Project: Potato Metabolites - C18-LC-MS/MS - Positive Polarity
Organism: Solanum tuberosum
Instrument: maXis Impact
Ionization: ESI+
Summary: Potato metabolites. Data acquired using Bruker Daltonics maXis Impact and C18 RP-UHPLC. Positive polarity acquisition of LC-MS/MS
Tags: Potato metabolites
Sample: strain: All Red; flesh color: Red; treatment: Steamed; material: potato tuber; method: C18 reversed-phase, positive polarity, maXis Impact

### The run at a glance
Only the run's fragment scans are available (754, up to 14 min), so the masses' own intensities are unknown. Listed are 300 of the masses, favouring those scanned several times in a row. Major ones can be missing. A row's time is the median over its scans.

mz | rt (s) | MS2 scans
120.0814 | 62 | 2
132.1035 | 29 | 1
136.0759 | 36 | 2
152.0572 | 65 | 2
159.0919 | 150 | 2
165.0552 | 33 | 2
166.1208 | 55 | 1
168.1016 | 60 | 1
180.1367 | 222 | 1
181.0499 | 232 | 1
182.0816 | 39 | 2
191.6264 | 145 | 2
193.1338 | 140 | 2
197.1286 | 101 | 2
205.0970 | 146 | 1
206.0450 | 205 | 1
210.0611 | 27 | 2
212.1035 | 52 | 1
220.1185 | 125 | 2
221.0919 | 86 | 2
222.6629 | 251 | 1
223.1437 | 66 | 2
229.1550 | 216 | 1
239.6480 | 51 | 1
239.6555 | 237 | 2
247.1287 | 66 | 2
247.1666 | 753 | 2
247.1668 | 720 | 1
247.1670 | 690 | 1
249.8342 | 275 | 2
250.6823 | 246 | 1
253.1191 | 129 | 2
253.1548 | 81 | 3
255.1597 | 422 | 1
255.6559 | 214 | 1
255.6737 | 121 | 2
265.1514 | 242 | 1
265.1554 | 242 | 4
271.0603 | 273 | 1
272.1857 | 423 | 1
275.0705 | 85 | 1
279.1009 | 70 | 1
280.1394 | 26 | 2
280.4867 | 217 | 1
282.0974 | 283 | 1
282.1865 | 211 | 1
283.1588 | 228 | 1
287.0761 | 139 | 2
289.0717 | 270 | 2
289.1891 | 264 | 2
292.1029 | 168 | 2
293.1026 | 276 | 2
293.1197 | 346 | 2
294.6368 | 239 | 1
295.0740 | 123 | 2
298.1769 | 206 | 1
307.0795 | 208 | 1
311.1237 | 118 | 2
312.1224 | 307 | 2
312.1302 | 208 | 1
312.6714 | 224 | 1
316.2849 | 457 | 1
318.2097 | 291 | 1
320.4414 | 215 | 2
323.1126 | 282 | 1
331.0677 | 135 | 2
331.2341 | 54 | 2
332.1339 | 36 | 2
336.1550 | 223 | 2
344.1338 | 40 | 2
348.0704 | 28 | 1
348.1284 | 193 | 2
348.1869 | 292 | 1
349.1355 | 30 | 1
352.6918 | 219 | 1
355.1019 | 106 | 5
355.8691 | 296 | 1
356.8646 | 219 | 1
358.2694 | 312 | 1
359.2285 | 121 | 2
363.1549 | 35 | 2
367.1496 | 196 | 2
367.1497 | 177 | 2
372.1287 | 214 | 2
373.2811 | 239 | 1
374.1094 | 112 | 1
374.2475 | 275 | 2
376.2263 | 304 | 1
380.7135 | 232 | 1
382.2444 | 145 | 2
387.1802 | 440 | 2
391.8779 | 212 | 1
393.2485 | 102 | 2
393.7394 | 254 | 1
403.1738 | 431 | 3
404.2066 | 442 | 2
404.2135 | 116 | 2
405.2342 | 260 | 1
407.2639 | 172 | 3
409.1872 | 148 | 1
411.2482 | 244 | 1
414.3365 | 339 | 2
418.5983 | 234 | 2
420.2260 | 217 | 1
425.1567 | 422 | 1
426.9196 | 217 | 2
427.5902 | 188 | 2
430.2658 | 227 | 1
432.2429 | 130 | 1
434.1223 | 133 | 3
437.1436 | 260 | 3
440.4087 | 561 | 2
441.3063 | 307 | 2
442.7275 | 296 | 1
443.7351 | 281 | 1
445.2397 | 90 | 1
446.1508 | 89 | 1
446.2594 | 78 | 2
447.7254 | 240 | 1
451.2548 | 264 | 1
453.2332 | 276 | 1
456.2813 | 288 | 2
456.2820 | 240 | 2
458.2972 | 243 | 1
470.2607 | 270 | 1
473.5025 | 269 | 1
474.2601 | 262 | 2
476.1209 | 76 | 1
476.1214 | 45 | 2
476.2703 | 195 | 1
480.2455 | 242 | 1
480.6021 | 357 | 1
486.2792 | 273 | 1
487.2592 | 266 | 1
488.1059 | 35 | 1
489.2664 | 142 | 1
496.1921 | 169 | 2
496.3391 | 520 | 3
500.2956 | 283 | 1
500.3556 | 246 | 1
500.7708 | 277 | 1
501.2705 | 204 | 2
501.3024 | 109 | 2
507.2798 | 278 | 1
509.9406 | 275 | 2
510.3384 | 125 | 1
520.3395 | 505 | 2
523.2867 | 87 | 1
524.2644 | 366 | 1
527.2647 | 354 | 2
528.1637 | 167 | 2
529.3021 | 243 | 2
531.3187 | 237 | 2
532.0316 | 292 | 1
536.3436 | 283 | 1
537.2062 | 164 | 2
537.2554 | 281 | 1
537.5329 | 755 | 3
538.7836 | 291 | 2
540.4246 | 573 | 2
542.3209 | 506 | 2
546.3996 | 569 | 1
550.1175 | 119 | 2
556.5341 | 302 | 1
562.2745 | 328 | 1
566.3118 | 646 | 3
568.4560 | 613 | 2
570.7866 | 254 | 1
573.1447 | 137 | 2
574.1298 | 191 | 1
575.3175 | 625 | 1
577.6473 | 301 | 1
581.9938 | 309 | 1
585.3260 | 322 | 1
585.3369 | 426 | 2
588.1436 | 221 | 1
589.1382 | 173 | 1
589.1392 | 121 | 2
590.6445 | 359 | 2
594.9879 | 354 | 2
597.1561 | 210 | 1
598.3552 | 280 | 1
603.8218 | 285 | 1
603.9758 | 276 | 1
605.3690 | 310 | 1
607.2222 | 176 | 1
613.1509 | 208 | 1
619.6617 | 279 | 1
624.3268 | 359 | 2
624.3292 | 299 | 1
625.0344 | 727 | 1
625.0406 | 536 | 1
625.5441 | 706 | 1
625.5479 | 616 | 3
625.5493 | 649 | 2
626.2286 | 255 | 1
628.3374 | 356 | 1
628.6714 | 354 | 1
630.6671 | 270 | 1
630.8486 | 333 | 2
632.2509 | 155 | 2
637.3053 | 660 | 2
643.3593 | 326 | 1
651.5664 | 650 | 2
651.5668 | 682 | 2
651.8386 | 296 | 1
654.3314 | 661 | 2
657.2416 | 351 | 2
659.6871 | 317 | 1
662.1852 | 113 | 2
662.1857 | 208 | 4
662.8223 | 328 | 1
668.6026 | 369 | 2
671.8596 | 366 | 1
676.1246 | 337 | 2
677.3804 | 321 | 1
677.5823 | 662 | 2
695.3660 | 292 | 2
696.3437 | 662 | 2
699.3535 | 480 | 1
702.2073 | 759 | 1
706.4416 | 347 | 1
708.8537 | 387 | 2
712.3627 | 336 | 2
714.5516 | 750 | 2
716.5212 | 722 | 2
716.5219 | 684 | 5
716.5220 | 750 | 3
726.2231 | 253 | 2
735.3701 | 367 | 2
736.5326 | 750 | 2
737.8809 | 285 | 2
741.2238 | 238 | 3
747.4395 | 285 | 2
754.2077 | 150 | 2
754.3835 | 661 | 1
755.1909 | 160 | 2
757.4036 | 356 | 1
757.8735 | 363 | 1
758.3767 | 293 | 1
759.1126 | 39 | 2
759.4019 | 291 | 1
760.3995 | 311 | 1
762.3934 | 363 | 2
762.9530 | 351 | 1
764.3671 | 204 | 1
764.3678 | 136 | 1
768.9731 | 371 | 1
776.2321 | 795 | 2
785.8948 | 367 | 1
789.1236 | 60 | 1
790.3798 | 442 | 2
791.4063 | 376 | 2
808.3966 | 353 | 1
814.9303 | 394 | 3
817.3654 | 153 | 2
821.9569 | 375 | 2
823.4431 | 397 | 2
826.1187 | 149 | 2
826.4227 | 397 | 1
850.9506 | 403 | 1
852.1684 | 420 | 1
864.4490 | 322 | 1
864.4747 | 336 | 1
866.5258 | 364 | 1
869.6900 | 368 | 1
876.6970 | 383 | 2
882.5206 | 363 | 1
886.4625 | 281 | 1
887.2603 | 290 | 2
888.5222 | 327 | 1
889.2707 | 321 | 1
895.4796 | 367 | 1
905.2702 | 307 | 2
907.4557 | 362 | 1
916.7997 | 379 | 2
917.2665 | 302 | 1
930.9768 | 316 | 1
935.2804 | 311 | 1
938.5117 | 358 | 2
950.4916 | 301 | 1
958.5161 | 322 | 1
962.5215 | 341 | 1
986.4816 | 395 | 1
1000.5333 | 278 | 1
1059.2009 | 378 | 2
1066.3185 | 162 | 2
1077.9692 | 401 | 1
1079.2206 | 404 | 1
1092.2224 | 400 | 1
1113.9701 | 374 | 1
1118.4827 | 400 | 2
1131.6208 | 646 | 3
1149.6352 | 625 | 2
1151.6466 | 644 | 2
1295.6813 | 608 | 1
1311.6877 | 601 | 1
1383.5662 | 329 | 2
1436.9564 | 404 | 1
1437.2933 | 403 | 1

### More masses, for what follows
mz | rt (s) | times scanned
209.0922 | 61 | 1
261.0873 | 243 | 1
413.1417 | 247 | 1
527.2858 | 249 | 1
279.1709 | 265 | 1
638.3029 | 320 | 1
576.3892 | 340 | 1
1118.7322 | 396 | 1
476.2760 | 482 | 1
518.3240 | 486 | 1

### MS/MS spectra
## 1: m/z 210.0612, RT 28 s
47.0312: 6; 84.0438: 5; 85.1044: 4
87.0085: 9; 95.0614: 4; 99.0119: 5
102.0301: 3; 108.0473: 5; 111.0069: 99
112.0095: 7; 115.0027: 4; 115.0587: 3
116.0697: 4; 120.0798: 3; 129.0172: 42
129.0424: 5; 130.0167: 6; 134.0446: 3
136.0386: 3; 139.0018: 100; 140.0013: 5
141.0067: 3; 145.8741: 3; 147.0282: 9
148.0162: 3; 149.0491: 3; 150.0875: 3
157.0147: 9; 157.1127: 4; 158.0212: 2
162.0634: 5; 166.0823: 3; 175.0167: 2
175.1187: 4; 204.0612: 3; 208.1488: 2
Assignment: [M+NH4]+ of C6H8O7, probably Citric acid, O=C(O)CC(O)(CC(=O)O)C(=O)O. (p = 0.77).
Structure candidates for C6H8O7 [M+NH4]+, most likely first: Citric acid, O=C(O)CC(O)(CC(=O)O)C(=O)O (0.77); other (0.23)
Assigned peaks: 147.0282 C5H7O5+ (CH5NO2 lost); 129.0172 C5H5O4+; 111.0069 C5H3O3+; 87.0085 C3H3O3+ (C3H9NO4 lost)

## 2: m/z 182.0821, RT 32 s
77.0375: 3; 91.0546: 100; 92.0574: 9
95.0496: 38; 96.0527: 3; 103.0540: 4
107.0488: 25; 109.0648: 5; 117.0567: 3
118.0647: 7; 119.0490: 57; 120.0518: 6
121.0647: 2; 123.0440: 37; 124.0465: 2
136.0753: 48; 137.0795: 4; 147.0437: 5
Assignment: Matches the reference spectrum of Tyrosine. Formula C9H11NO3, ion [M+H]+, structure NC(Cc1ccc(O)cc1)C(=O)O.
Assigned peaks: 136.0753 C8H10NO+ tyrosine immonium; 123.0440 C7H7O2+ (C2H5NO lost); 119.0490 C8H7O+ (CH5NO2 lost); 107.0488 C7H7O+ hydroxybenzyl; 95.0496 C6H7O+ (piece *c1ccc(O)cc1); 91.0546 C7H7+ benzyl/tropylium; 77.0375 C6H5+ phenyl

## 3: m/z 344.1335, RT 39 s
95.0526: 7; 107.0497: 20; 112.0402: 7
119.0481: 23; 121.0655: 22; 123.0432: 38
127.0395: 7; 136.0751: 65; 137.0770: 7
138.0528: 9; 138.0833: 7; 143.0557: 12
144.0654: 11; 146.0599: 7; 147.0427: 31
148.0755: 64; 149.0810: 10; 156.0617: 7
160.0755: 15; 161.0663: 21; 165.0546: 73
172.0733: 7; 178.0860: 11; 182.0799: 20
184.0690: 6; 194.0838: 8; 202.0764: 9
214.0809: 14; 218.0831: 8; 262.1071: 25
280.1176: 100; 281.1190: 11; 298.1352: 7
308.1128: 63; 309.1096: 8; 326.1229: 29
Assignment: [M+H]+ of C15H21NO8; probably N-Fructosyl tyrosine, O=C(O)C(Cc1ccc(O)cc1)NCC1(O)OC(CO)C(O)C1O or a near isomer. (p = 0.80).
Structure candidates for C15H21NO8 [M+H]+, most likely first: N-(1-deoxy-fructopyranos-1-yl)-tyrosine betaine, O=C(O)C(Cc1ccc(O)cc1)NCC1(O)OCC(O)C(O)C1O (0.16); N-Fructosyl tyrosine, O=C(O)C(Cc1ccc(O)cc1)NCC1(O)OC(CO)C(O)C1O (0.16); O=C(O)C(Cc1ccc(O)cc1)NCC(=O)C(O)C(O)C(O)CO (0.04); other (0.64)
Assigned peaks: 326.1229 C15H20NO7+ (H2O lost); 308.1128 C15H18NO6+ (2 H2O lost); 280.1176 C14H18NO5+ (CH2O2 + H2O lost); 262.1071 C14H16NO4+; 182.0799 C9H12NO3+ (C6H10O5 lost); 178.0860 C10H12NO2+ (C5H10O6 lost); 165.0546 C9H9O3+ (C6H13NO5 lost); 160.0755 C10H10NO+ (C5H12O7 lost); 148.0755 C9H10NO+ (C6H12O7 lost); 146.0599 C9H8NO+ (C6H14O7 lost); 144.0654 C6H10NO3+; 136.0751 C8H10NO+; 127.0395 C6H7O3+; 123.0432 C7H7O2+; 121.0655 C8H9O+; 119.0481 C8H7O+; 112.0402 C5H6NO2+; 107.0497 C7H7O+

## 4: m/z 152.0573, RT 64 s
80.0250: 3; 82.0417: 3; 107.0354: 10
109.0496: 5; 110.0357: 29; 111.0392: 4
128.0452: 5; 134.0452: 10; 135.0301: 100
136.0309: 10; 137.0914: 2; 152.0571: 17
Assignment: Neutral formula C5H5N5O ([M+H]+); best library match guanine, SMILES Nc1nc(=O)c2[nH]cnc2[nH]1. Alternative with the same formula: Isoguanine (Nc1nc(=O)[nH]c2nc[nH]c12).
Assigned peaks: 152.0571 C5H6N5O+ precursor; 135.0301 C5H3N4O+ (NH3 lost); 134.0452 C5H4N5+ (H2O lost); 110.0357 C4H4N3O+ (CH2N2 lost)

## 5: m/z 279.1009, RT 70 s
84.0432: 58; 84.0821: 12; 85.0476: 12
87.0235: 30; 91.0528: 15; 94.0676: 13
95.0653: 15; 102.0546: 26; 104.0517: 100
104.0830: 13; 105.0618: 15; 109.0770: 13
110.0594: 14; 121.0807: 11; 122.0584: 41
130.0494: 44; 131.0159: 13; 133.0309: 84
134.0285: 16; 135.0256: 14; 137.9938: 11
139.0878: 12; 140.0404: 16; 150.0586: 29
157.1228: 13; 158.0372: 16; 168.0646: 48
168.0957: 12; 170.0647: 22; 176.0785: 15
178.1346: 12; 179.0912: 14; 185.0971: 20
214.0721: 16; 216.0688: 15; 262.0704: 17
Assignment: Tentatively gamma-Glutamylmethionine, CSCCC(NC(=O)CCC(N)C(=O)O)C(=O)O (C10H18N2O5S, [M+H]+). (p = 0.61).
Structure candidates for C10H18N2O5S [M+H]+, most likely first: gamma-Glutamylmethionine, CSCCC(NC(=O)CCC(N)C(=O)O)C(=O)O (0.61); other (0.39)
Assigned peaks: 216.0688 C9H14NO3S+ (CH5NO2 lost); 214.0721 C9H12NO5+; 179.0912 C7H15O5+ (C3H4N2S lost); 168.0646 C8H10NO3+; 157.1228 C9H17O2+ (CH2N2O3S lost); 150.0586 C5H12NO2S+ (C5H7NO3 lost); 140.0404 C6H8N2S+•; 135.0256 C8H7S+; 133.0309 C5H9O2S+ (C5H10N2O3 lost); 131.0159 C5H7O2S+ (C5H12N2O3 lost); 130.0494 C5H8NO3+ (C5H11NO2S lost); 110.0594 C6H8NO+ (C4H11NO4S lost); 109.0770 C6H9N2+ (C4H10O5S lost); 104.0517 C4H10NS+ (C6H9NO5 lost); 102.0546 C4H8NO2+ (C6H11NO3S lost)

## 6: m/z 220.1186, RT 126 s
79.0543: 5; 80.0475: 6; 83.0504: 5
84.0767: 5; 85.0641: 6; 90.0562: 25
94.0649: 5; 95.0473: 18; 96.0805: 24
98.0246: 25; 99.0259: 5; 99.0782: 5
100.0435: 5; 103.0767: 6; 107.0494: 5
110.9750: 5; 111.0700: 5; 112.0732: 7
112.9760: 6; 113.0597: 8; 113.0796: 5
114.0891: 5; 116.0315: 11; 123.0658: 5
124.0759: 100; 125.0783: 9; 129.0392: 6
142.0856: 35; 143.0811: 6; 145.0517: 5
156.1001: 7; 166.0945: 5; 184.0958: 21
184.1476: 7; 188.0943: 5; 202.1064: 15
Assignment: [M+H]+ of C9H17NO5, probably pantothenic acid, CC(C)(CO)C(O)C(=O)NCCC(=O)O. (p = 0.74).
Structure candidates for C9H17NO5 [M+H]+, most likely first: pantothenic acid, CC(C)(CO)C(O)C(=O)NCCC(=O)O (0.74); other (0.26)
Assigned peaks: 202.1064 C9H16NO4+ (H2O lost); 184.0958 C9H14NO3+ (2 H2O lost); 142.0856 C7H12NO2+ (C2H6O3 lost); 124.0759 C7H10NO+; 123.0658 C4H11O4+ (C5H7NO lost); 113.0597 C6H9O2+ (C3H9NO3 lost); 107.0494 C7H7O+; 98.0246 C4H4NO2+; 96.0805 C6H10N+ (C3H8O5 lost); 94.0649 C6H8N+; 85.0641 C5H9O+ (C4H9NO4 lost); 79.0543 C6H7+

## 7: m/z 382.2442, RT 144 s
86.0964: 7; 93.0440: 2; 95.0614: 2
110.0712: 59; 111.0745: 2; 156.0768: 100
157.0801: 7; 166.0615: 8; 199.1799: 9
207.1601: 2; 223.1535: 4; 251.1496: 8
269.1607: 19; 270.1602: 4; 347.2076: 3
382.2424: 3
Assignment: [M+H]+ of C18H31N5O4; a weak lead is CCC(C)C(NC(=O)C(N)CC(C)C)C(=O)NC(Cc1cnc[nH]1)C(=O)O or something close to it. (p = 0.52).
Assigned peaks: 382.2424 C18H32N5O4+ precursor; 270.1602 C16H20N3O+; 269.1607 C12H21N4O3+ (C6H11NO lost); 251.1496 C12H19N4O2+ (C6H13NO2 lost); 199.1799 C11H23N2O+ (C7H9N3O3 lost); 166.0615 C7H8N3O2+; 156.0768 C6H10N3O2+; 110.0712 C5H8N3+; 86.0964 C5H12N+

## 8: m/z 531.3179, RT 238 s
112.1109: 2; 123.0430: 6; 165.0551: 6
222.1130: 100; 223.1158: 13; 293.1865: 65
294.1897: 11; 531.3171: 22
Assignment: [M+H]+ of C28H42N4O6, probably Kukoamine A, O=C(CCc1ccc(O)c(O)c1)NCCCNCCCCNCCCNC(=O)CCc1ccc(O)c(O)c1. (p = 0.80). Class: Phenols.
Structure candidates for C28H42N4O6 [M+H]+, most likely first: Kukoamine A, O=C(CCc1ccc(O)c(O)c1)NCCCNCCCCNCCCNC(=O)CCc1ccc(O)c(O)c1 (0.80); Kukoamine B, NCCCN(CCCCNCCCNC(=O)CCc1ccc(O)c(O)c1)C(=O)CCc1ccc(O)c(O)c1 (0.14); other (0.06)
Assigned peaks: 531.3171 C28H43N4O6+ precursor; 293.1865 C16H25N2O3+ (piece *CCCCNCCCNC(=O)CCc1ccc(O)c(O)c1); 222.1130 C12H16NO3+ (piece *CCCNC(=O)CCc1ccc(O)c(O)c1); 165.0551 C9H9O3+ (piece *C(=O)CCc1ccc(O)c(O)c1); 123.0430 C7H7O2+ (piece *Cc1ccc(O)c(O)c1)

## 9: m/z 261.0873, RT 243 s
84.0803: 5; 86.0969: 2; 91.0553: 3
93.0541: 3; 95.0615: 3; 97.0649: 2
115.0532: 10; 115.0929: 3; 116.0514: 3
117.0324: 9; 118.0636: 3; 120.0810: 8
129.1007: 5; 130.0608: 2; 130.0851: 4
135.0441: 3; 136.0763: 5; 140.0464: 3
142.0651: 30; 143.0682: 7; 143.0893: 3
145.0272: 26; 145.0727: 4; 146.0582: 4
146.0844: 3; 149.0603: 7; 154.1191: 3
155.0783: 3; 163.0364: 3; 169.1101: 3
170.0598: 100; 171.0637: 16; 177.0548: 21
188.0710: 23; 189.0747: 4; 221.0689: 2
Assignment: Tentatively O=C(O)C1Cc2c([nH]c3ccccc23)C(C(=O)O)N1 (C13H12N2O4, [M+H]+). (p = 0.53).
Structure candidates for C13H12N2O4 [M+H]+, most likely first: O=C(O)C1Cc2c([nH]c3ccccc23)C(C(=O)O)N1 (0.53); other (0.47)
Assigned peaks: 188.0710 C11H10NO2+ (C2H3NO2 lost); 177.0548 C10H9O3+ (C3H4N2O lost); 170.0598 C11H8NO+ (C2H5NO3 lost); 149.0603 C9H9O2+ (C4H4N2O2 lost); 145.0272 C9H5O2+ (C4H8N2O2 lost); 142.0651 C10H8N+ (C3H5NO4 lost); 136.0763 C8H10NO+ (C5H3NO3 lost); 117.0324 C8H5O+ (C5H8N2O3 lost); 115.0532 C9H7+ (C4H6N2O4 lost)

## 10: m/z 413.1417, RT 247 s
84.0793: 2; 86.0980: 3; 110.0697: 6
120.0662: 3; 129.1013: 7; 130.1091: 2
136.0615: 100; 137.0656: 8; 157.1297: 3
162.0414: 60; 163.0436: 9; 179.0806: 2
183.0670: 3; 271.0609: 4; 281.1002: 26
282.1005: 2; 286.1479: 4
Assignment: C15H20N6O8, [M+H]+: N6-Threonylcarbamoyladenosine or an isomer (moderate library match). CC(O)C(NC(=O)Nc1ncnc2c1ncn2C1OC(CO)C(O)C1O)C(=O)O.
Assigned peaks: 162.0414 C6H4N5O+; 136.0615 C5H6N5+

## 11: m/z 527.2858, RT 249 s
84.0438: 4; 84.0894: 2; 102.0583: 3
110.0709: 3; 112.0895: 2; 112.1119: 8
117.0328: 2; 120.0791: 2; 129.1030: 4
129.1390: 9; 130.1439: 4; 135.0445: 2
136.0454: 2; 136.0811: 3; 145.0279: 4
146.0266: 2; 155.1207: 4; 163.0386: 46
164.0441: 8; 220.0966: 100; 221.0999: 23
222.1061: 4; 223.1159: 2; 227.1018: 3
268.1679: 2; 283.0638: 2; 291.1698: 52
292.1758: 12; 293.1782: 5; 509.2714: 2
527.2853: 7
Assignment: Tentatively O=C(C=Cc1ccc(O)c(O)c1)NCCCNCCCCNCCCNC(=O)C=Cc1ccc(O)c(O)c1 (C28H38N4O6, [M+H]+). (p = 0.62).
Structure candidates for C28H38N4O6 [M+H]+, most likely first: O=C(C=Cc1ccc(O)c(O)c1)NCCCNCCCCNCCCNC(=O)C=Cc1ccc(O)c(O)c1 (0.62); NCCCNCCCCN(CCCNC(=O)C=Cc1ccc(O)c(O)c1)C(=O)C=Cc1ccc(O)c(O)c1 (0.04); NCCCN(CCCCN(CCCN)C(=O)C=Cc1ccc(O)c(O)c1)C(=O)C=Cc1ccc(O)c(O)c1 (0.04); other (0.30)
Assigned peaks: 527.2853 C28H39N4O6+ precursor; 291.1698 C16H23N2O3+; 220.0966 C12H14NO3+; 163.0386 C9H7O3+; 145.0279 C9H5O2+; 129.1390 C7H17N2+; 112.1119 C7H14N+

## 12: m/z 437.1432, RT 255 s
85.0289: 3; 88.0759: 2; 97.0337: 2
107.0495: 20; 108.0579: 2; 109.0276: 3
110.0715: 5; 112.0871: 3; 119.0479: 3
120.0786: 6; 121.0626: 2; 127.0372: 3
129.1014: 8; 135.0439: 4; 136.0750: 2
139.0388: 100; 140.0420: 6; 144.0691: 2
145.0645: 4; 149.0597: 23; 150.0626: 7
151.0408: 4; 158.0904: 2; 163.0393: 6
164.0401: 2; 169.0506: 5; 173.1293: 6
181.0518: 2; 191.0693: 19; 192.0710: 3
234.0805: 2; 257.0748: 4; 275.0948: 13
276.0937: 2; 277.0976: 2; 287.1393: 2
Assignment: [M+H]+ of C21H24O10; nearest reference c1(C2Oc3cc(OC4OC(CO)C(O)C(O)C4O)cc(O)c3CC2O)ccc(O)cc1, or a close isomer.
Assigned peaks: 191.0693 C11H11O3+; 163.0393 C9H7O3+; 149.0597 C9H9O2+; 145.0645 C10H9O+; 139.0388 C7H7O3+; 135.0439 C8H7O2+; 107.0495 C7H7O+

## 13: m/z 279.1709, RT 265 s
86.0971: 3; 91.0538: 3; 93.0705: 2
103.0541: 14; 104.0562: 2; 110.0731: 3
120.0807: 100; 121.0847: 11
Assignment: [M+H]+ of C15H22N2O3; a weak lead is 2-[[(2S)-2-amino-3-phenylpropanoyl]amino]hexanoic acid, CCCCC(NC(=O)C(N)Cc1ccccc1)C(=O)O or something close to it. (p = 0.52).
Assigned peaks: 103.0541 C8H7+ (C7H16N2O3 lost)

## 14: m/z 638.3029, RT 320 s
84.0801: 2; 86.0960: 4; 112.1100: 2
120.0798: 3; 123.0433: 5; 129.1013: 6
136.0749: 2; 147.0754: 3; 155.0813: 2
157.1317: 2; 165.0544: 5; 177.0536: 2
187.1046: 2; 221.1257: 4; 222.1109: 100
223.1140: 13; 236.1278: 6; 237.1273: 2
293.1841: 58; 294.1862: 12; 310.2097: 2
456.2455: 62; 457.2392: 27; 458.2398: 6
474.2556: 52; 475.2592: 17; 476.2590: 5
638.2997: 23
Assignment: Tentatively O=C(CCc1ccc(O)c(O)c1)NCCCCN(CCCNC(=O)CCc1ccc(O)c(O)c1)C(=O)CCc1ccc(O)c(O)c1 (C34H43N3O9, [M+H]+). (p = 0.58).
Structure candidates for C34H43N3O9 [M+H]+, most likely first: O=C(CCc1ccc(O)c(O)c1)NCCCCN(CCCNC(=O)CCc1ccc(O)c(O)c1)C(=O)CCc1ccc(O)c(O)c1 (0.58); other (0.42)
Assigned peaks: 638.2997 C34H44N3O9+ precursor; 474.2556 C32H32N3O+; 293.1841 C16H25N2O3+; 236.1278 C13H18NO3+; 222.1109 C12H16NO3+; 165.0544 C9H9O3+; 123.0433 C7H7O2+; 86.0960 C5H12N+

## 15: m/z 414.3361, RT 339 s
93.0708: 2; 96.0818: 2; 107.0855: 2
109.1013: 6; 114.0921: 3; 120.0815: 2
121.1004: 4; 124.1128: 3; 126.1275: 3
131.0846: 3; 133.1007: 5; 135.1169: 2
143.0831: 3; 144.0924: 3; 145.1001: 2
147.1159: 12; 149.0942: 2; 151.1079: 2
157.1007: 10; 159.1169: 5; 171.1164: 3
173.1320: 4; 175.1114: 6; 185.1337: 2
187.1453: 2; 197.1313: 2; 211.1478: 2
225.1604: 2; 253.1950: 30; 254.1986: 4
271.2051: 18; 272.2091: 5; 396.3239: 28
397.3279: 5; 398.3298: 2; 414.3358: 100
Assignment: C27H43NO2, seen as [M+H]+. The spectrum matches Solasodine, CC1CCC2(NC1)OC1CC3C4CC=C5CC(O)CCC5(C)C4CCC3(C)C1C2C (MSI level 2).
Assigned peaks: 414.3358 C27H44NO2+ precursor; 396.3239 C27H42NO+ (H2O lost); 271.2051 C19H27O+ (C8H17NO lost); 253.1950 C19H25+ (C8H19NO2 lost); 211.1478 C16H19+; 197.1313 C15H17+; 175.1114 C12H15O+; 173.1320 C13H17+; 171.1164 C13H15+; 159.1169 C12H15+; 157.1007 C12H13+; 147.1159 C11H15+; 145.1001 C11H13+; 133.1007 C10H13+; 131.0846 C10H11+; 126.1275 C8H16N+; 124.1128 C8H14N+; 121.1004 C9H13+; 114.0921 C6H12NO+; 109.1013 C8H13+; 107.0855 C8H11+; 93.0708 C7H9+

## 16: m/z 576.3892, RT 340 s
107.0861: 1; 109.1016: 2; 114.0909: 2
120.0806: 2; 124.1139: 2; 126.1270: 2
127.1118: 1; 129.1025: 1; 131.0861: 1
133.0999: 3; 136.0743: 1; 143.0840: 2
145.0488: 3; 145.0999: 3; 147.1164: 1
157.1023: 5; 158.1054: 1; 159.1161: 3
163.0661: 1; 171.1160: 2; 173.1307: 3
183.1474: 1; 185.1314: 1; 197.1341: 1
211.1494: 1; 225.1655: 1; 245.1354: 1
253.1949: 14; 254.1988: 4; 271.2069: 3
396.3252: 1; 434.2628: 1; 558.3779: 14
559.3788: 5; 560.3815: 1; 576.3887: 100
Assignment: [M+H]+ of C33H53NO7; a weak lead is 3beta-{O-glucopyranosyloxy}-22alphaN-spirosol-5-ene, CC1CCC2(NC1)OC1CC3C4CC=C5CC(OC6OC(CO)C(O)C(O)C6O)CCC5(C)C4CCC3(C)C1C2C or something close to it. (p = 0.54).
Assigned peaks: 576.3887 C33H54NO7+ precursor; 558.3779 C33H52NO6+ (H2O lost); 396.3252 C27H42NO+ (C6H12O6 lost); 271.2069 C19H27O+; 253.1949 C19H25+; 185.1314 C14H17+; 171.1160 C13H15+; 159.1161 C12H15+; 147.1164 C11H15+; 145.0488 C6H9O4+; 131.0861 C10H11+; 127.1118 C8H15O+; 126.1270 C8H16N+; 114.0909 C6H12NO+; 109.1016 C8H13+; 107.0861 C8H11+

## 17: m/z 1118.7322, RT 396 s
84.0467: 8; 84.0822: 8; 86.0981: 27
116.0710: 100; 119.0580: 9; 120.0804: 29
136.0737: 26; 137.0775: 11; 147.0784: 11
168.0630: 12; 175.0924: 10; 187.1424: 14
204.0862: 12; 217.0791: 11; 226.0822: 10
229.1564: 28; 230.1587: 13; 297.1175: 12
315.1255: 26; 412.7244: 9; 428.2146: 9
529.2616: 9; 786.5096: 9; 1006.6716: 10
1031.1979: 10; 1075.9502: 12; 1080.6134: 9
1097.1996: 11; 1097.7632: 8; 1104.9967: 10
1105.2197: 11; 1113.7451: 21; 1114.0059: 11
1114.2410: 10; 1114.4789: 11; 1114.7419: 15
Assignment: [M+NH4]+ of C54H92N12O12; a weak lead is Permetin A, CCC(C)C1CC(=O)NC(CCN)C(=O)NC(C(C)CC)C(=O)NC(CCN)C(=O)NC(Cc2ccccc2)C(=O)NC(CC(C)C)C(=O)NC(CCN)C(=O)NC(C(C)C)C(=O)NC(CC(C)C)C(=O)NC(CO)C(=O)O1 or something close to it. (p = 0.56).
Structure candidates for C54H92N12O12 [M+NH4]+, most likely first: Permetin A, CCC(C)C1CC(=O)NC(CCN)C(=O)NC(C(C)CC)C(=O)NC(CCN)C(=O)NC(Cc2ccccc2)C(=O)NC(CC(C)C)C(=O)NC(CCN)C(=O)NC(C(C)C)C(=O)NC(CC(C)C)C(=O)NC(CO)C(=O)O1 (0.09); CCC(C)C1NC(=O)C(C(C)N)NC(=O)CC(C(C)C)OC(=O)C(C(C)O)NC(=O)C(CC(C)C)NC(=O)C(C(C)C)NC(=O)C(C(C)N)NC(=O)C(CC(C)C)NC(=O)C(Cc2ccccc2)NC(=O)C(C(C)N)NC1=O (0.07); CCC(C)C1NC(=O)C(CCN)NC(=O)CC(C(C)C)OC(=O)C(C(C)O)NC(=O)C(CC(C)C)NC(=O)C(C(C)C)NC(=O)C(CCN)NC(=O)C(CC(C)C)NC(=O)C(Cc2ccccc2)NC(=O)C(CCN)NC1=O (0.03); other (0.81)
Assigned peaks: 229.1564 C14H19N3+•; 204.0862 C8H14NO5+; 147.0784 C8H9N3+•; 116.0710 C5H10NO2+

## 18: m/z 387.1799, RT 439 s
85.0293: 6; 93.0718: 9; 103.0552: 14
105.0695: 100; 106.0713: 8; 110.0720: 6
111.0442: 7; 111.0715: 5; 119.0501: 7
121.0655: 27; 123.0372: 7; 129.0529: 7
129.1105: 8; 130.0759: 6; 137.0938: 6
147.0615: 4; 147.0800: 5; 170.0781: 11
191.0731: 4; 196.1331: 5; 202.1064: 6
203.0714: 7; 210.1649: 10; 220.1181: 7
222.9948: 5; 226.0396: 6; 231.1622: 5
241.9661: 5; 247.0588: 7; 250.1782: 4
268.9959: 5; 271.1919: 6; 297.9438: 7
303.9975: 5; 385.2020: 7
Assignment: Tentatively Cc1ccc(C2OC3COC(c4ccc(C)cc4)OC3C(C(O)CO)O2)cc1 (C22H26O6, [M+H]+). (p = 0.68).
Structure candidates for C22H26O6 [M+H]+, most likely first: Cc1ccc(C2OC3COC(c4ccc(C)cc4)OC3C(C(O)CO)O2)cc1 (0.68); other (0.32)
Assigned peaks: 247.0588 C13H11O5+ (C9H16O lost); 203.0714 C12H11O3+ (C10H16O3 lost); 147.0800 C10H11O+; 121.0655 C8H9O+; 119.0501 C8H7O+; 111.0442 C6H7O2+; 105.0695 C8H9+; 103.0552 C8H7+; 85.0293 C4H5O2+

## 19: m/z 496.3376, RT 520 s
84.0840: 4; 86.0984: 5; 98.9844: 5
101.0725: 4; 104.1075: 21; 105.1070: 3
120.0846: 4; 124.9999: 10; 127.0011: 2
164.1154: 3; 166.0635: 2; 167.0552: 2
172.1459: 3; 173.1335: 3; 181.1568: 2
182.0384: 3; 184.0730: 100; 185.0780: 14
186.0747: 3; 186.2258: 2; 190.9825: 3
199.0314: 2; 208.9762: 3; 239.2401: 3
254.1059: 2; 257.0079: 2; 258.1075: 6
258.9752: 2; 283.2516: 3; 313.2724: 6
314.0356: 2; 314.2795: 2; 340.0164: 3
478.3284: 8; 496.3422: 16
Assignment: lysophosphatidylcholine; LPC 16:0; C24H50NO7P; [M+H]+.
Assigned peaks: 496.3422 C24H51NO7P+ precursor; 478.3284 C24H49NO6P+ (H2O lost); 313.2724 C19H37O3+ (C5H14NO4P lost); 184.0730 C5H15NO4P+; 124.9999 C2H6O4P+; 104.1075 C5H14NO+; 98.9844 H4O4P+

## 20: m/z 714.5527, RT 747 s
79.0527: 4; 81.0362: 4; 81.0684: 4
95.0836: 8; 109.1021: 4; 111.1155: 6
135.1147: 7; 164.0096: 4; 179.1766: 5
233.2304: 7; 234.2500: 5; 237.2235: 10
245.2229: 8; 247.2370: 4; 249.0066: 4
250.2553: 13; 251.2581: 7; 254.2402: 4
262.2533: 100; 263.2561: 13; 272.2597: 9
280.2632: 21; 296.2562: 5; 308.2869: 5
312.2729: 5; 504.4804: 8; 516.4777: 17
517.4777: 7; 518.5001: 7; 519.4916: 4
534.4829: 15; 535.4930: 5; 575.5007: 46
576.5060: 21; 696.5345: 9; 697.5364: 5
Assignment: Tentatively the lipid HexCer 34:2;O3 (C40H75NO9, [M+H]+). This scan alone may not settle the call. (p = 0.55).
Assigned peaks: 575.5007 C37H67O4+ (C3H9NO5 lost); 519.4916 C38H63+; 517.4777 C38H61+; 516.4777 C34H62NO2+ (C6H14O7 lost); 504.4804 C33H62NO2+; 296.2562 C18H34NO2+; 280.2632 C18H34NO+; 272.2597 C16H34NO2+; 262.2533 C18H32N+; 109.1021 C8H13+

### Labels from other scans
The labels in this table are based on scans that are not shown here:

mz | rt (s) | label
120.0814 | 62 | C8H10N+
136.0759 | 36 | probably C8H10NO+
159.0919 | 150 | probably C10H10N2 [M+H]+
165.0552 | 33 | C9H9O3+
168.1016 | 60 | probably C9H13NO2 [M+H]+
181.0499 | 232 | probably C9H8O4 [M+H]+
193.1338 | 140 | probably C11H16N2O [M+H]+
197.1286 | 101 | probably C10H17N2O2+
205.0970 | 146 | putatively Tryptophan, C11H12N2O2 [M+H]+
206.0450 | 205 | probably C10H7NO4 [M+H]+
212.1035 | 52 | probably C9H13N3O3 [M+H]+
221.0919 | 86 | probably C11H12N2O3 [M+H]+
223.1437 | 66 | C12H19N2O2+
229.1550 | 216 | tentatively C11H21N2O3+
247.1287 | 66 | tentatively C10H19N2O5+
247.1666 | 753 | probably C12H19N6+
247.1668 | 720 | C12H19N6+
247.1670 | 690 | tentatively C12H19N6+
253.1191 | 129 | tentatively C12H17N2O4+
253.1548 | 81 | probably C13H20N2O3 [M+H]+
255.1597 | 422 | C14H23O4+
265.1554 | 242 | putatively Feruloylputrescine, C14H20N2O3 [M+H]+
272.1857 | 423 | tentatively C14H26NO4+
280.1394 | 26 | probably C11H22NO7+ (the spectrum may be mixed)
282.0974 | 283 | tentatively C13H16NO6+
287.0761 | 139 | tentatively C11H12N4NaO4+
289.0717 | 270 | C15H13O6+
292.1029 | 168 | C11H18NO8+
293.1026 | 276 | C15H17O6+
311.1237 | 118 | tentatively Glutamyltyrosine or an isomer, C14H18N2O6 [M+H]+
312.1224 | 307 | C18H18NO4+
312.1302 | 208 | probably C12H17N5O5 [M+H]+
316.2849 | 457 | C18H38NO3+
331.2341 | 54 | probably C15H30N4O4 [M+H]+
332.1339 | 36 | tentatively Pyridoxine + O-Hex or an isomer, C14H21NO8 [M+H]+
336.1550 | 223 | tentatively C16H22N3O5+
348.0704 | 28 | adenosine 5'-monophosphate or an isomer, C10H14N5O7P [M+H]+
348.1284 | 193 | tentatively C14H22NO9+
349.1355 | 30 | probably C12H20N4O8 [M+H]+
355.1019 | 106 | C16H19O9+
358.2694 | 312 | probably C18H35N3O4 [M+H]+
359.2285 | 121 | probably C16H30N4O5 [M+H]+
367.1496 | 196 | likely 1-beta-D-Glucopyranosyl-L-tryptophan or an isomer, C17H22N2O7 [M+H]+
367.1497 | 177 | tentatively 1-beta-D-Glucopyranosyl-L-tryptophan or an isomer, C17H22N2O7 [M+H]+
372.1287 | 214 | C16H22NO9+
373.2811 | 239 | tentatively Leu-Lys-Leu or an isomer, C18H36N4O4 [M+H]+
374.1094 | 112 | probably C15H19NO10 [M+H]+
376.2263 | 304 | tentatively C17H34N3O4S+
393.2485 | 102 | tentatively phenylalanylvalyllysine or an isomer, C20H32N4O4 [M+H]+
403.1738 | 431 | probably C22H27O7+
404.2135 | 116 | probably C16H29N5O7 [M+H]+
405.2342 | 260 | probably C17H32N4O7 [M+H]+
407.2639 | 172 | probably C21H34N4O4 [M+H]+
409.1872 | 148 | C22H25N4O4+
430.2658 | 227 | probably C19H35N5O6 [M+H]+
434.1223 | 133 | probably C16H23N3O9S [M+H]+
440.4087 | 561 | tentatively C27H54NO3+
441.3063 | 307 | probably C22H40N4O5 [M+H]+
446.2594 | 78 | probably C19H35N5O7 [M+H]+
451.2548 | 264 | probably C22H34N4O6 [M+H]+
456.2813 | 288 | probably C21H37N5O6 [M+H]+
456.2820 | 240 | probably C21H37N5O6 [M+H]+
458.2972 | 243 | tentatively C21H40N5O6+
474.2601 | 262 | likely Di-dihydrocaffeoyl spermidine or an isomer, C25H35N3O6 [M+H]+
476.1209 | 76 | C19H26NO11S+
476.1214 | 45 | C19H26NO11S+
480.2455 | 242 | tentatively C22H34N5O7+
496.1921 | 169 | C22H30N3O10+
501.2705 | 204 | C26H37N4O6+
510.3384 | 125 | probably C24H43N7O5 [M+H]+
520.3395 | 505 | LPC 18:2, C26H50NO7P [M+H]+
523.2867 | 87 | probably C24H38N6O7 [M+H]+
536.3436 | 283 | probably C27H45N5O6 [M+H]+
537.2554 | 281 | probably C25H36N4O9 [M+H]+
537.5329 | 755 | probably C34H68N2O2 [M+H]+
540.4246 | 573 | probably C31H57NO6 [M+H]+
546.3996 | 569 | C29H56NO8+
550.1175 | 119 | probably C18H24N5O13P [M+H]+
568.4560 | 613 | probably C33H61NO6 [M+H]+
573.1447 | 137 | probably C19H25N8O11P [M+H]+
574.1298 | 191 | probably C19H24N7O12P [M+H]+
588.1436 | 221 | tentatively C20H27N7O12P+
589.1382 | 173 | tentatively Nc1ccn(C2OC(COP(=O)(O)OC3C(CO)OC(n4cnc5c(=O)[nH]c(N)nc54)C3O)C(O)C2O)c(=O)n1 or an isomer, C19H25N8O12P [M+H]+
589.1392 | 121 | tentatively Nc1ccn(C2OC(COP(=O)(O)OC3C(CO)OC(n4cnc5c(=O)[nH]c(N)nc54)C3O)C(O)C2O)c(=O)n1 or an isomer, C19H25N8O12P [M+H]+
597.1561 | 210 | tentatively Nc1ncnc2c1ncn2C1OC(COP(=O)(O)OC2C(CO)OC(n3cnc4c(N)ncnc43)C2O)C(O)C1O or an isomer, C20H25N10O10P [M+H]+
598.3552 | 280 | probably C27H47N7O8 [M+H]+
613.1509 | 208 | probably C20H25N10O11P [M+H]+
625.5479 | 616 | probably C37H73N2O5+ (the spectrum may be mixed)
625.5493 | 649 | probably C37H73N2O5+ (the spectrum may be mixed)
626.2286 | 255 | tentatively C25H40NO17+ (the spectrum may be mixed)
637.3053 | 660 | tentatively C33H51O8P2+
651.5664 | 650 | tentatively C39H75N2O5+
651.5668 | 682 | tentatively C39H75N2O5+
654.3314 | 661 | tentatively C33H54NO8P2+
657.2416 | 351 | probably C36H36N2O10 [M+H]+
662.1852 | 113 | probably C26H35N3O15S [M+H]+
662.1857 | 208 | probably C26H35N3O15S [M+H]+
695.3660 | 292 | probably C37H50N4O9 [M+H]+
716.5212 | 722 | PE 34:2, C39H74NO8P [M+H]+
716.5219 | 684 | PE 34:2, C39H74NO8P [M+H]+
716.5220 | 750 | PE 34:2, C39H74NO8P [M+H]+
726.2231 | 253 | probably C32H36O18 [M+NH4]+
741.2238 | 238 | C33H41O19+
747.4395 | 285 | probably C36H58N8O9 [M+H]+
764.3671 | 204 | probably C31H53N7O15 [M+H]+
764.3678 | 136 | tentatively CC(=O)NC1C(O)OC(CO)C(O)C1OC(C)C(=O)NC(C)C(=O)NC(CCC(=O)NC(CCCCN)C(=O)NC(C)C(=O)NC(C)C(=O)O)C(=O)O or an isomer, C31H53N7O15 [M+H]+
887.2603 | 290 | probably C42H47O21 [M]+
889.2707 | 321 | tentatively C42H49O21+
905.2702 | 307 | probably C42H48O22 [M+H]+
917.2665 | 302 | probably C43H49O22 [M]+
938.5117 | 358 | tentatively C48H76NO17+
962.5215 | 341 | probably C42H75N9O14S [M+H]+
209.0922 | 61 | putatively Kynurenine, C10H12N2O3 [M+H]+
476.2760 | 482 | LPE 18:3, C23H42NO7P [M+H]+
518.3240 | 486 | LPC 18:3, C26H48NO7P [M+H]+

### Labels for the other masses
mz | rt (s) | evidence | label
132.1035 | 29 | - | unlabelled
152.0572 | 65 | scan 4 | putatively guanine or an isomer, C5H5N5O [M+H]+
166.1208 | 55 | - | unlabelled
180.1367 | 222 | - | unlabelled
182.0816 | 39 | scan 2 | putatively Tyrosine, C9H11NO3 [M+H]+
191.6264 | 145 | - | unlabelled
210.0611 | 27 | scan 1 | likely Citric acid, C6H8O7 [M+NH4]+
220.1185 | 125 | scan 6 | likely pantothenic acid, C9H17NO5 [M+H]+
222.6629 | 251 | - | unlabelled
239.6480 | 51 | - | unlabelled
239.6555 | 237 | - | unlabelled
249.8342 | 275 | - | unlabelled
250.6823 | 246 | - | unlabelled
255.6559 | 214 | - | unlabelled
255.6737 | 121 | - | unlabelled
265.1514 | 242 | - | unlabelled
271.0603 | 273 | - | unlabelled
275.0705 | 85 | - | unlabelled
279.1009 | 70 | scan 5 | tentatively gamma-Glutamylmethionine, C10H18N2O5S [M+H]+
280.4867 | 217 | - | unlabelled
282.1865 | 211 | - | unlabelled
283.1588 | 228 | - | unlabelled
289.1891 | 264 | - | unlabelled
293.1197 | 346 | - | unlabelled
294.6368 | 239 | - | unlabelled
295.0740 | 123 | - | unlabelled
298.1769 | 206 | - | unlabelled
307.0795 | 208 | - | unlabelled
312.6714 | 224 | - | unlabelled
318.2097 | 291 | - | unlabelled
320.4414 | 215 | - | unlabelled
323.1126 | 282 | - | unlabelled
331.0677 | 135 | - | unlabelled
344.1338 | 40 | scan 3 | likely N-Fructosyl tyrosine or an isomer, C15H21NO8 [M+H]+
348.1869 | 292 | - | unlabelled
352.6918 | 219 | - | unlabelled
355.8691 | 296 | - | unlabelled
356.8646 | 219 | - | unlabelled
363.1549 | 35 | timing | probably [2M+H]+ of the molecule that gives 182.0816 (putatively Tyrosine)
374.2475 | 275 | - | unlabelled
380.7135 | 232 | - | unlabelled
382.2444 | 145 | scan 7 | tentatively CCC(C)C(NC(=O)C(N)CC(C)C)C(=O)NC(Cc1cnc[nH]1)C(=O)O or an isomer, C18H31N5O4 [M+H]+
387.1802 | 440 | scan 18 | tentatively Cc1ccc(C2OC3COC(c4ccc(C)cc4)OC3C(C(O)CO)O2)cc1, C22H26O6 [M+H]+
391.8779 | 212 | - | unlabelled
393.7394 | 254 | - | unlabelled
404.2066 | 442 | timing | probably [M+NH4]+ of the molecule that gives 387.1802 (C22H26O6)
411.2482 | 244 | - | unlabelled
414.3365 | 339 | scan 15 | putatively Solasodine, C27H43NO2 [M+H]+
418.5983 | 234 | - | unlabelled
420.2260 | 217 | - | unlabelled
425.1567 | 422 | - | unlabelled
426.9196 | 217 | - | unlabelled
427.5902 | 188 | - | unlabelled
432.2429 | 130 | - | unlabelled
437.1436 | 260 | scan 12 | tentatively OCC1OC(Oc2cc(O)c3c(c2)OC(c2ccc(O)cc2)C(O)C3)C(O)C(O)C1O or an isomer, C21H24O10 [M+H]+
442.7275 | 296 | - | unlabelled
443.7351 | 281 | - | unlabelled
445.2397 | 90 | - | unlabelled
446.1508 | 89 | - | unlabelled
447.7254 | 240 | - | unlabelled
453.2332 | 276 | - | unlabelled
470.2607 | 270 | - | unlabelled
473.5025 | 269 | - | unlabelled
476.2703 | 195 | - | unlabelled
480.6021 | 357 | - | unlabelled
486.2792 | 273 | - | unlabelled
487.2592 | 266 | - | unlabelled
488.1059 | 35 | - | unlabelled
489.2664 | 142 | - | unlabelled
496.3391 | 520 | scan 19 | LPC 16:0, C24H50NO7P [M+H]+
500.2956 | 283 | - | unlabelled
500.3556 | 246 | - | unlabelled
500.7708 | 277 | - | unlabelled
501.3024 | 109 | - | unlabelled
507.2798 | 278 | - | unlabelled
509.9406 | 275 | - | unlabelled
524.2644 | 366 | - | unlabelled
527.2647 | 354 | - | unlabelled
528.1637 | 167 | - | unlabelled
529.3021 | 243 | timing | probably [2M+H]+ of the molecule that gives 265.1554 (putatively Feruloylputrescine)
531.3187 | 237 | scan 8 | likely Kukoamine A, C28H42N4O6 [M+H]+
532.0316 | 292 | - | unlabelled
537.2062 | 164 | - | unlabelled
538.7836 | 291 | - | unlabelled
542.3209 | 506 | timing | probably [M+Na]+ of the molecule that gives 520.3395 (LPC 18:2)
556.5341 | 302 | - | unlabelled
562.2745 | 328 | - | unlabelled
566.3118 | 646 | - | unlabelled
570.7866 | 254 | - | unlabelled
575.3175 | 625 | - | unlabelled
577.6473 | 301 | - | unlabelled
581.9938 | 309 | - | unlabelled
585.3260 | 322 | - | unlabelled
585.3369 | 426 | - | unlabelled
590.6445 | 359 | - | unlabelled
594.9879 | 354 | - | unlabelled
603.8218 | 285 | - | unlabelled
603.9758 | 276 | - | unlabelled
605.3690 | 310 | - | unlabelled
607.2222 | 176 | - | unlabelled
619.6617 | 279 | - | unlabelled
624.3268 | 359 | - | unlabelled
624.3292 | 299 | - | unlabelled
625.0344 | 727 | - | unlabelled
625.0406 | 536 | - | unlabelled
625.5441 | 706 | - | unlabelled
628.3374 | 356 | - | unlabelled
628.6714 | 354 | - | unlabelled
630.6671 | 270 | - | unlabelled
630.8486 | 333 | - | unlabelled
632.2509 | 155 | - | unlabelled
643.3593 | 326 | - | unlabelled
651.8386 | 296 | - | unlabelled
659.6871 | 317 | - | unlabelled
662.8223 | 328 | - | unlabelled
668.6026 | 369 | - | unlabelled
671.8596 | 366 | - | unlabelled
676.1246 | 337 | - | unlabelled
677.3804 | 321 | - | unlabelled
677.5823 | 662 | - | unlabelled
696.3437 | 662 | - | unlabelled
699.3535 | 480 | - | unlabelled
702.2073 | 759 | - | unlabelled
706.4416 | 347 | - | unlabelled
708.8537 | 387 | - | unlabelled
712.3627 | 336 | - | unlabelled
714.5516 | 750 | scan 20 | tentatively HexCer 34:2;O3, C40H75NO9 [M+H]+
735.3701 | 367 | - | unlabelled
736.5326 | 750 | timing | probably [M+Na]+ of the molecule that gives 714.5516 (tentatively HexCer 34:2;O3)
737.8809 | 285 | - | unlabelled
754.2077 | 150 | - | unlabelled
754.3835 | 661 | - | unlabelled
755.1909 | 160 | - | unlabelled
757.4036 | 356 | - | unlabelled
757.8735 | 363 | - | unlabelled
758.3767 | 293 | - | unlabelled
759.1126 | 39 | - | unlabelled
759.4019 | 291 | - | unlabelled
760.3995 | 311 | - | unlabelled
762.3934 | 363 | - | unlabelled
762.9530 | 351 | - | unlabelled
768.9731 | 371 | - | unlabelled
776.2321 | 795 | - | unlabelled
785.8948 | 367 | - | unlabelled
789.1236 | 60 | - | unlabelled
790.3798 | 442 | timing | probably [2M+NH4]+ of the molecule that gives 387.1802 (C22H26O6)
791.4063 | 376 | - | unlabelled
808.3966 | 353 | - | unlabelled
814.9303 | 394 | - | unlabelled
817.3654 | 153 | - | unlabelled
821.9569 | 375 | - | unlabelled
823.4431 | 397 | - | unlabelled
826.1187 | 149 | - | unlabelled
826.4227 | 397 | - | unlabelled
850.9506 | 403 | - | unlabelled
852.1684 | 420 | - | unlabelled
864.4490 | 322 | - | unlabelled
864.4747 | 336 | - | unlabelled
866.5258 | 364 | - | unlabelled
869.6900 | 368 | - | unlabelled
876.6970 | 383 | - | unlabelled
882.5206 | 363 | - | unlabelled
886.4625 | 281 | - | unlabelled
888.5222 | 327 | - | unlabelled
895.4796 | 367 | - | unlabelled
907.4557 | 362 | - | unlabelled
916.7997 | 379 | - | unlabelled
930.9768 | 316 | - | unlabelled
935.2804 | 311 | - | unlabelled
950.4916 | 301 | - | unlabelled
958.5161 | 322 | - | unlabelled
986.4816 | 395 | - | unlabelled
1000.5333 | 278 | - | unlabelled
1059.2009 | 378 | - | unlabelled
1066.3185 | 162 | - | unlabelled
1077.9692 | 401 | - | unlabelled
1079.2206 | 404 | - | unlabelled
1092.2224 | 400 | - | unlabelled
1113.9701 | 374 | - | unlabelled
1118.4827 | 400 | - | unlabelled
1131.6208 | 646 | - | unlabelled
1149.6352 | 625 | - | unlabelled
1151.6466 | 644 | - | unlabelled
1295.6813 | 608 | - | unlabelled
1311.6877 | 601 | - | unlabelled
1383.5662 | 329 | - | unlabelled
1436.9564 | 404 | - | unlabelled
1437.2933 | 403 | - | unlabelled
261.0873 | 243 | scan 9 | tentatively O=C(O)C1Cc2c([nH]c3ccccc23)C(C(=O)O)N1, C13H12N2O4 [M+H]+
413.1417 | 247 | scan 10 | tentatively N6-Threonylcarbamoyladenosine or an isomer, C15H20N6O8 [M+H]+
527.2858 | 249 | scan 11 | tentatively O=C(C=Cc1ccc(O)c(O)c1)NCCCNCCCCNCCCNC(=O)C=Cc1ccc(O)c(O)c1, C28H38N4O6 [M+H]+
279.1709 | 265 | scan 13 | tentatively 2-[[(2S)-2-amino-3-phenylpropanoyl]amino]hexanoic acid or an isomer, C15H22N2O3 [M+H]+
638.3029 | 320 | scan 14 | tentatively O=C(CCc1ccc(O)c(O)c1)NCCCCN(CCCNC(=O)CCc1ccc(O)c(O)c1)C(=O)CCc1ccc(O)c(O)c1, C34H43N3O9 [M+H]+
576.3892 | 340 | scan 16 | tentatively 3beta-{O-glucopyranosyloxy}-22alphaN-spirosol-5-ene or an isomer, C33H53NO7 [M+H]+
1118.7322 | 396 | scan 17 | tentatively Permetin A or an isomer, C54H92N12O12 [M+NH4]+

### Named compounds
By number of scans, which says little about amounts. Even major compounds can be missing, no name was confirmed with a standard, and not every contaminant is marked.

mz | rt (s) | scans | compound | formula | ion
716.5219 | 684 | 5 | PE 34:2 | C39H74NO8P | [M+H]+
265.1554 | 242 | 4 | putatively Feruloylputrescine | C14H20N2O3 | [M+H]+
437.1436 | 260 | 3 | tentatively OCC1OC(Oc2cc(O)c3c(c2)OC(c2ccc(O)cc2)C(O)C3)C(O)C(O)C1O or an isomer | C21H24O10 | [M+H]+
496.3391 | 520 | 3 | LPC 16:0 | C24H50NO7P | [M+H]+
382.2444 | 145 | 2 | tentatively CCC(C)C(NC(=O)C(N)CC(C)C)C(=O)NC(Cc1cnc[nH]1)C(=O)O or an isomer | C18H31N5O4 | [M+H]+
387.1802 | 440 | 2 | tentatively Cc1ccc(C2OC3COC(c4ccc(C)cc4)OC3C(C(O)CO)O2)cc1 | C22H26O6 | [M+H]+
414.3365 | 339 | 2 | putatively Solasodine | C27H43NO2 | [M+H]+
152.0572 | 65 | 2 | putatively guanine or an isomer | C5H5N5O | [M+H]+
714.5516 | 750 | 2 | tentatively HexCer 34:2;O3 | C40H75NO9 | [M+H]+
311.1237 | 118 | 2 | tentatively Glutamyltyrosine or an isomer | C14H18N2O6 | [M+H]+
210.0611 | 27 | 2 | likely Citric acid | C6H8O7 | [M+NH4]+
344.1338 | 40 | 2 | likely N-Fructosyl tyrosine or an isomer | C15H21NO8 | [M+H]+
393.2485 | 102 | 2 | tentatively phenylalanylvalyllysine or an isomer | C20H32N4O4 | [M+H]+
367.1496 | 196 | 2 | likely 1-beta-D-Glucopyranosyl-L-tryptophan or an isomer | C17H22N2O7 | [M+H]+
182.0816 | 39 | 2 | putatively Tyrosine | C9H11NO3 | [M+H]+
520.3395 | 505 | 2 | LPC 18:2 | C26H50NO7P | [M+H]+
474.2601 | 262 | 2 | likely Di-dihydrocaffeoyl spermidine or an isomer | C25H35N3O6 | [M+H]+
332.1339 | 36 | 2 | tentatively Pyridoxine + O-Hex or an isomer | C14H21NO8 | [M+H]+
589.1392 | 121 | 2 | tentatively Nc1ccn(C2OC(COP(=O)(O)OC3C(CO)OC(n4cnc5c(=O)[nH]c(N)nc54)C3O)C(O)C2O)c(=O)n1 or an isomer | C19H25N8O12P | [M+H]+
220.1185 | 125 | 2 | likely pantothenic acid | C9H17NO5 | [M+H]+
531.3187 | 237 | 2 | likely Kukoamine A | C28H42N4O6 | [M+H]+
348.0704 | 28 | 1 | adenosine 5'-monophosphate or an isomer | C10H14N5O7P | [M+H]+
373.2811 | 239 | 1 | tentatively Leu-Lys-Leu or an isomer | C18H36N4O4 | [M+H]+
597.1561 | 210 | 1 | tentatively Nc1ncnc2c1ncn2C1OC(COP(=O)(O)OC2C(CO)OC(n3cnc4c(N)ncnc43)C2O)C(O)C1O or an isomer | C20H25N10O10P | [M+H]+
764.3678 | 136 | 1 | tentatively CC(=O)NC1C(O)OC(CO)C(O)C1OC(C)C(=O)NC(C)C(=O)NC(CCC(=O)NC(CCCCN)C(=O)NC(C)C(=O)NC(C)C(=O)O)C(=O)O or an isomer | C31H53N7O15 | [M+H]+
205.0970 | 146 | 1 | putatively Tryptophan | C11H12N2O2 | [M+H]+
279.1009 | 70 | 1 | tentatively gamma-Glutamylmethionine | C10H18N2O5S | [M+H]+
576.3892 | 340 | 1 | tentatively 3beta-{O-glucopyranosyloxy}-22alphaN-spirosol-5-ene or an isomer | C33H53NO7 | [M+H]+
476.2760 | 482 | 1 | LPE 18:3 | C23H42NO7P | [M+H]+
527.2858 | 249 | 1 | tentatively O=C(C=Cc1ccc(O)c(O)c1)NCCCNCCCCNCCCNC(=O)C=Cc1ccc(O)c(O)c1 | C28H38N4O6 | [M+H]+
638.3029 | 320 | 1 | tentatively O=C(CCc1ccc(O)c(O)c1)NCCCCN(CCCNC(=O)CCc1ccc(O)c(O)c1)C(=O)CCc1ccc(O)c(O)c1 | C34H43N3O9 | [M+H]+
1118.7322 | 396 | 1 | tentatively Permetin A or an isomer | C54H92N12O12 | [M+NH4]+
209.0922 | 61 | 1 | putatively Kynurenine | C10H12N2O3 | [M+H]+
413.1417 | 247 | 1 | tentatively N6-Threonylcarbamoyladenosine or an isomer | C15H20N6O8 | [M+H]+
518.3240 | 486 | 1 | LPC 18:3 | C26H48NO7P | [M+H]+
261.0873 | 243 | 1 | tentatively O=C(O)C1Cc2c([nH]c3ccccc23)C(C(=O)O)N1 | C13H12N2O4 | [M+H]+
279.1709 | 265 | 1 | tentatively 2-[[(2S)-2-amino-3-phenylpropanoyl]amino]hexanoic acid or an isomer | C15H22N2O3 | [M+H]+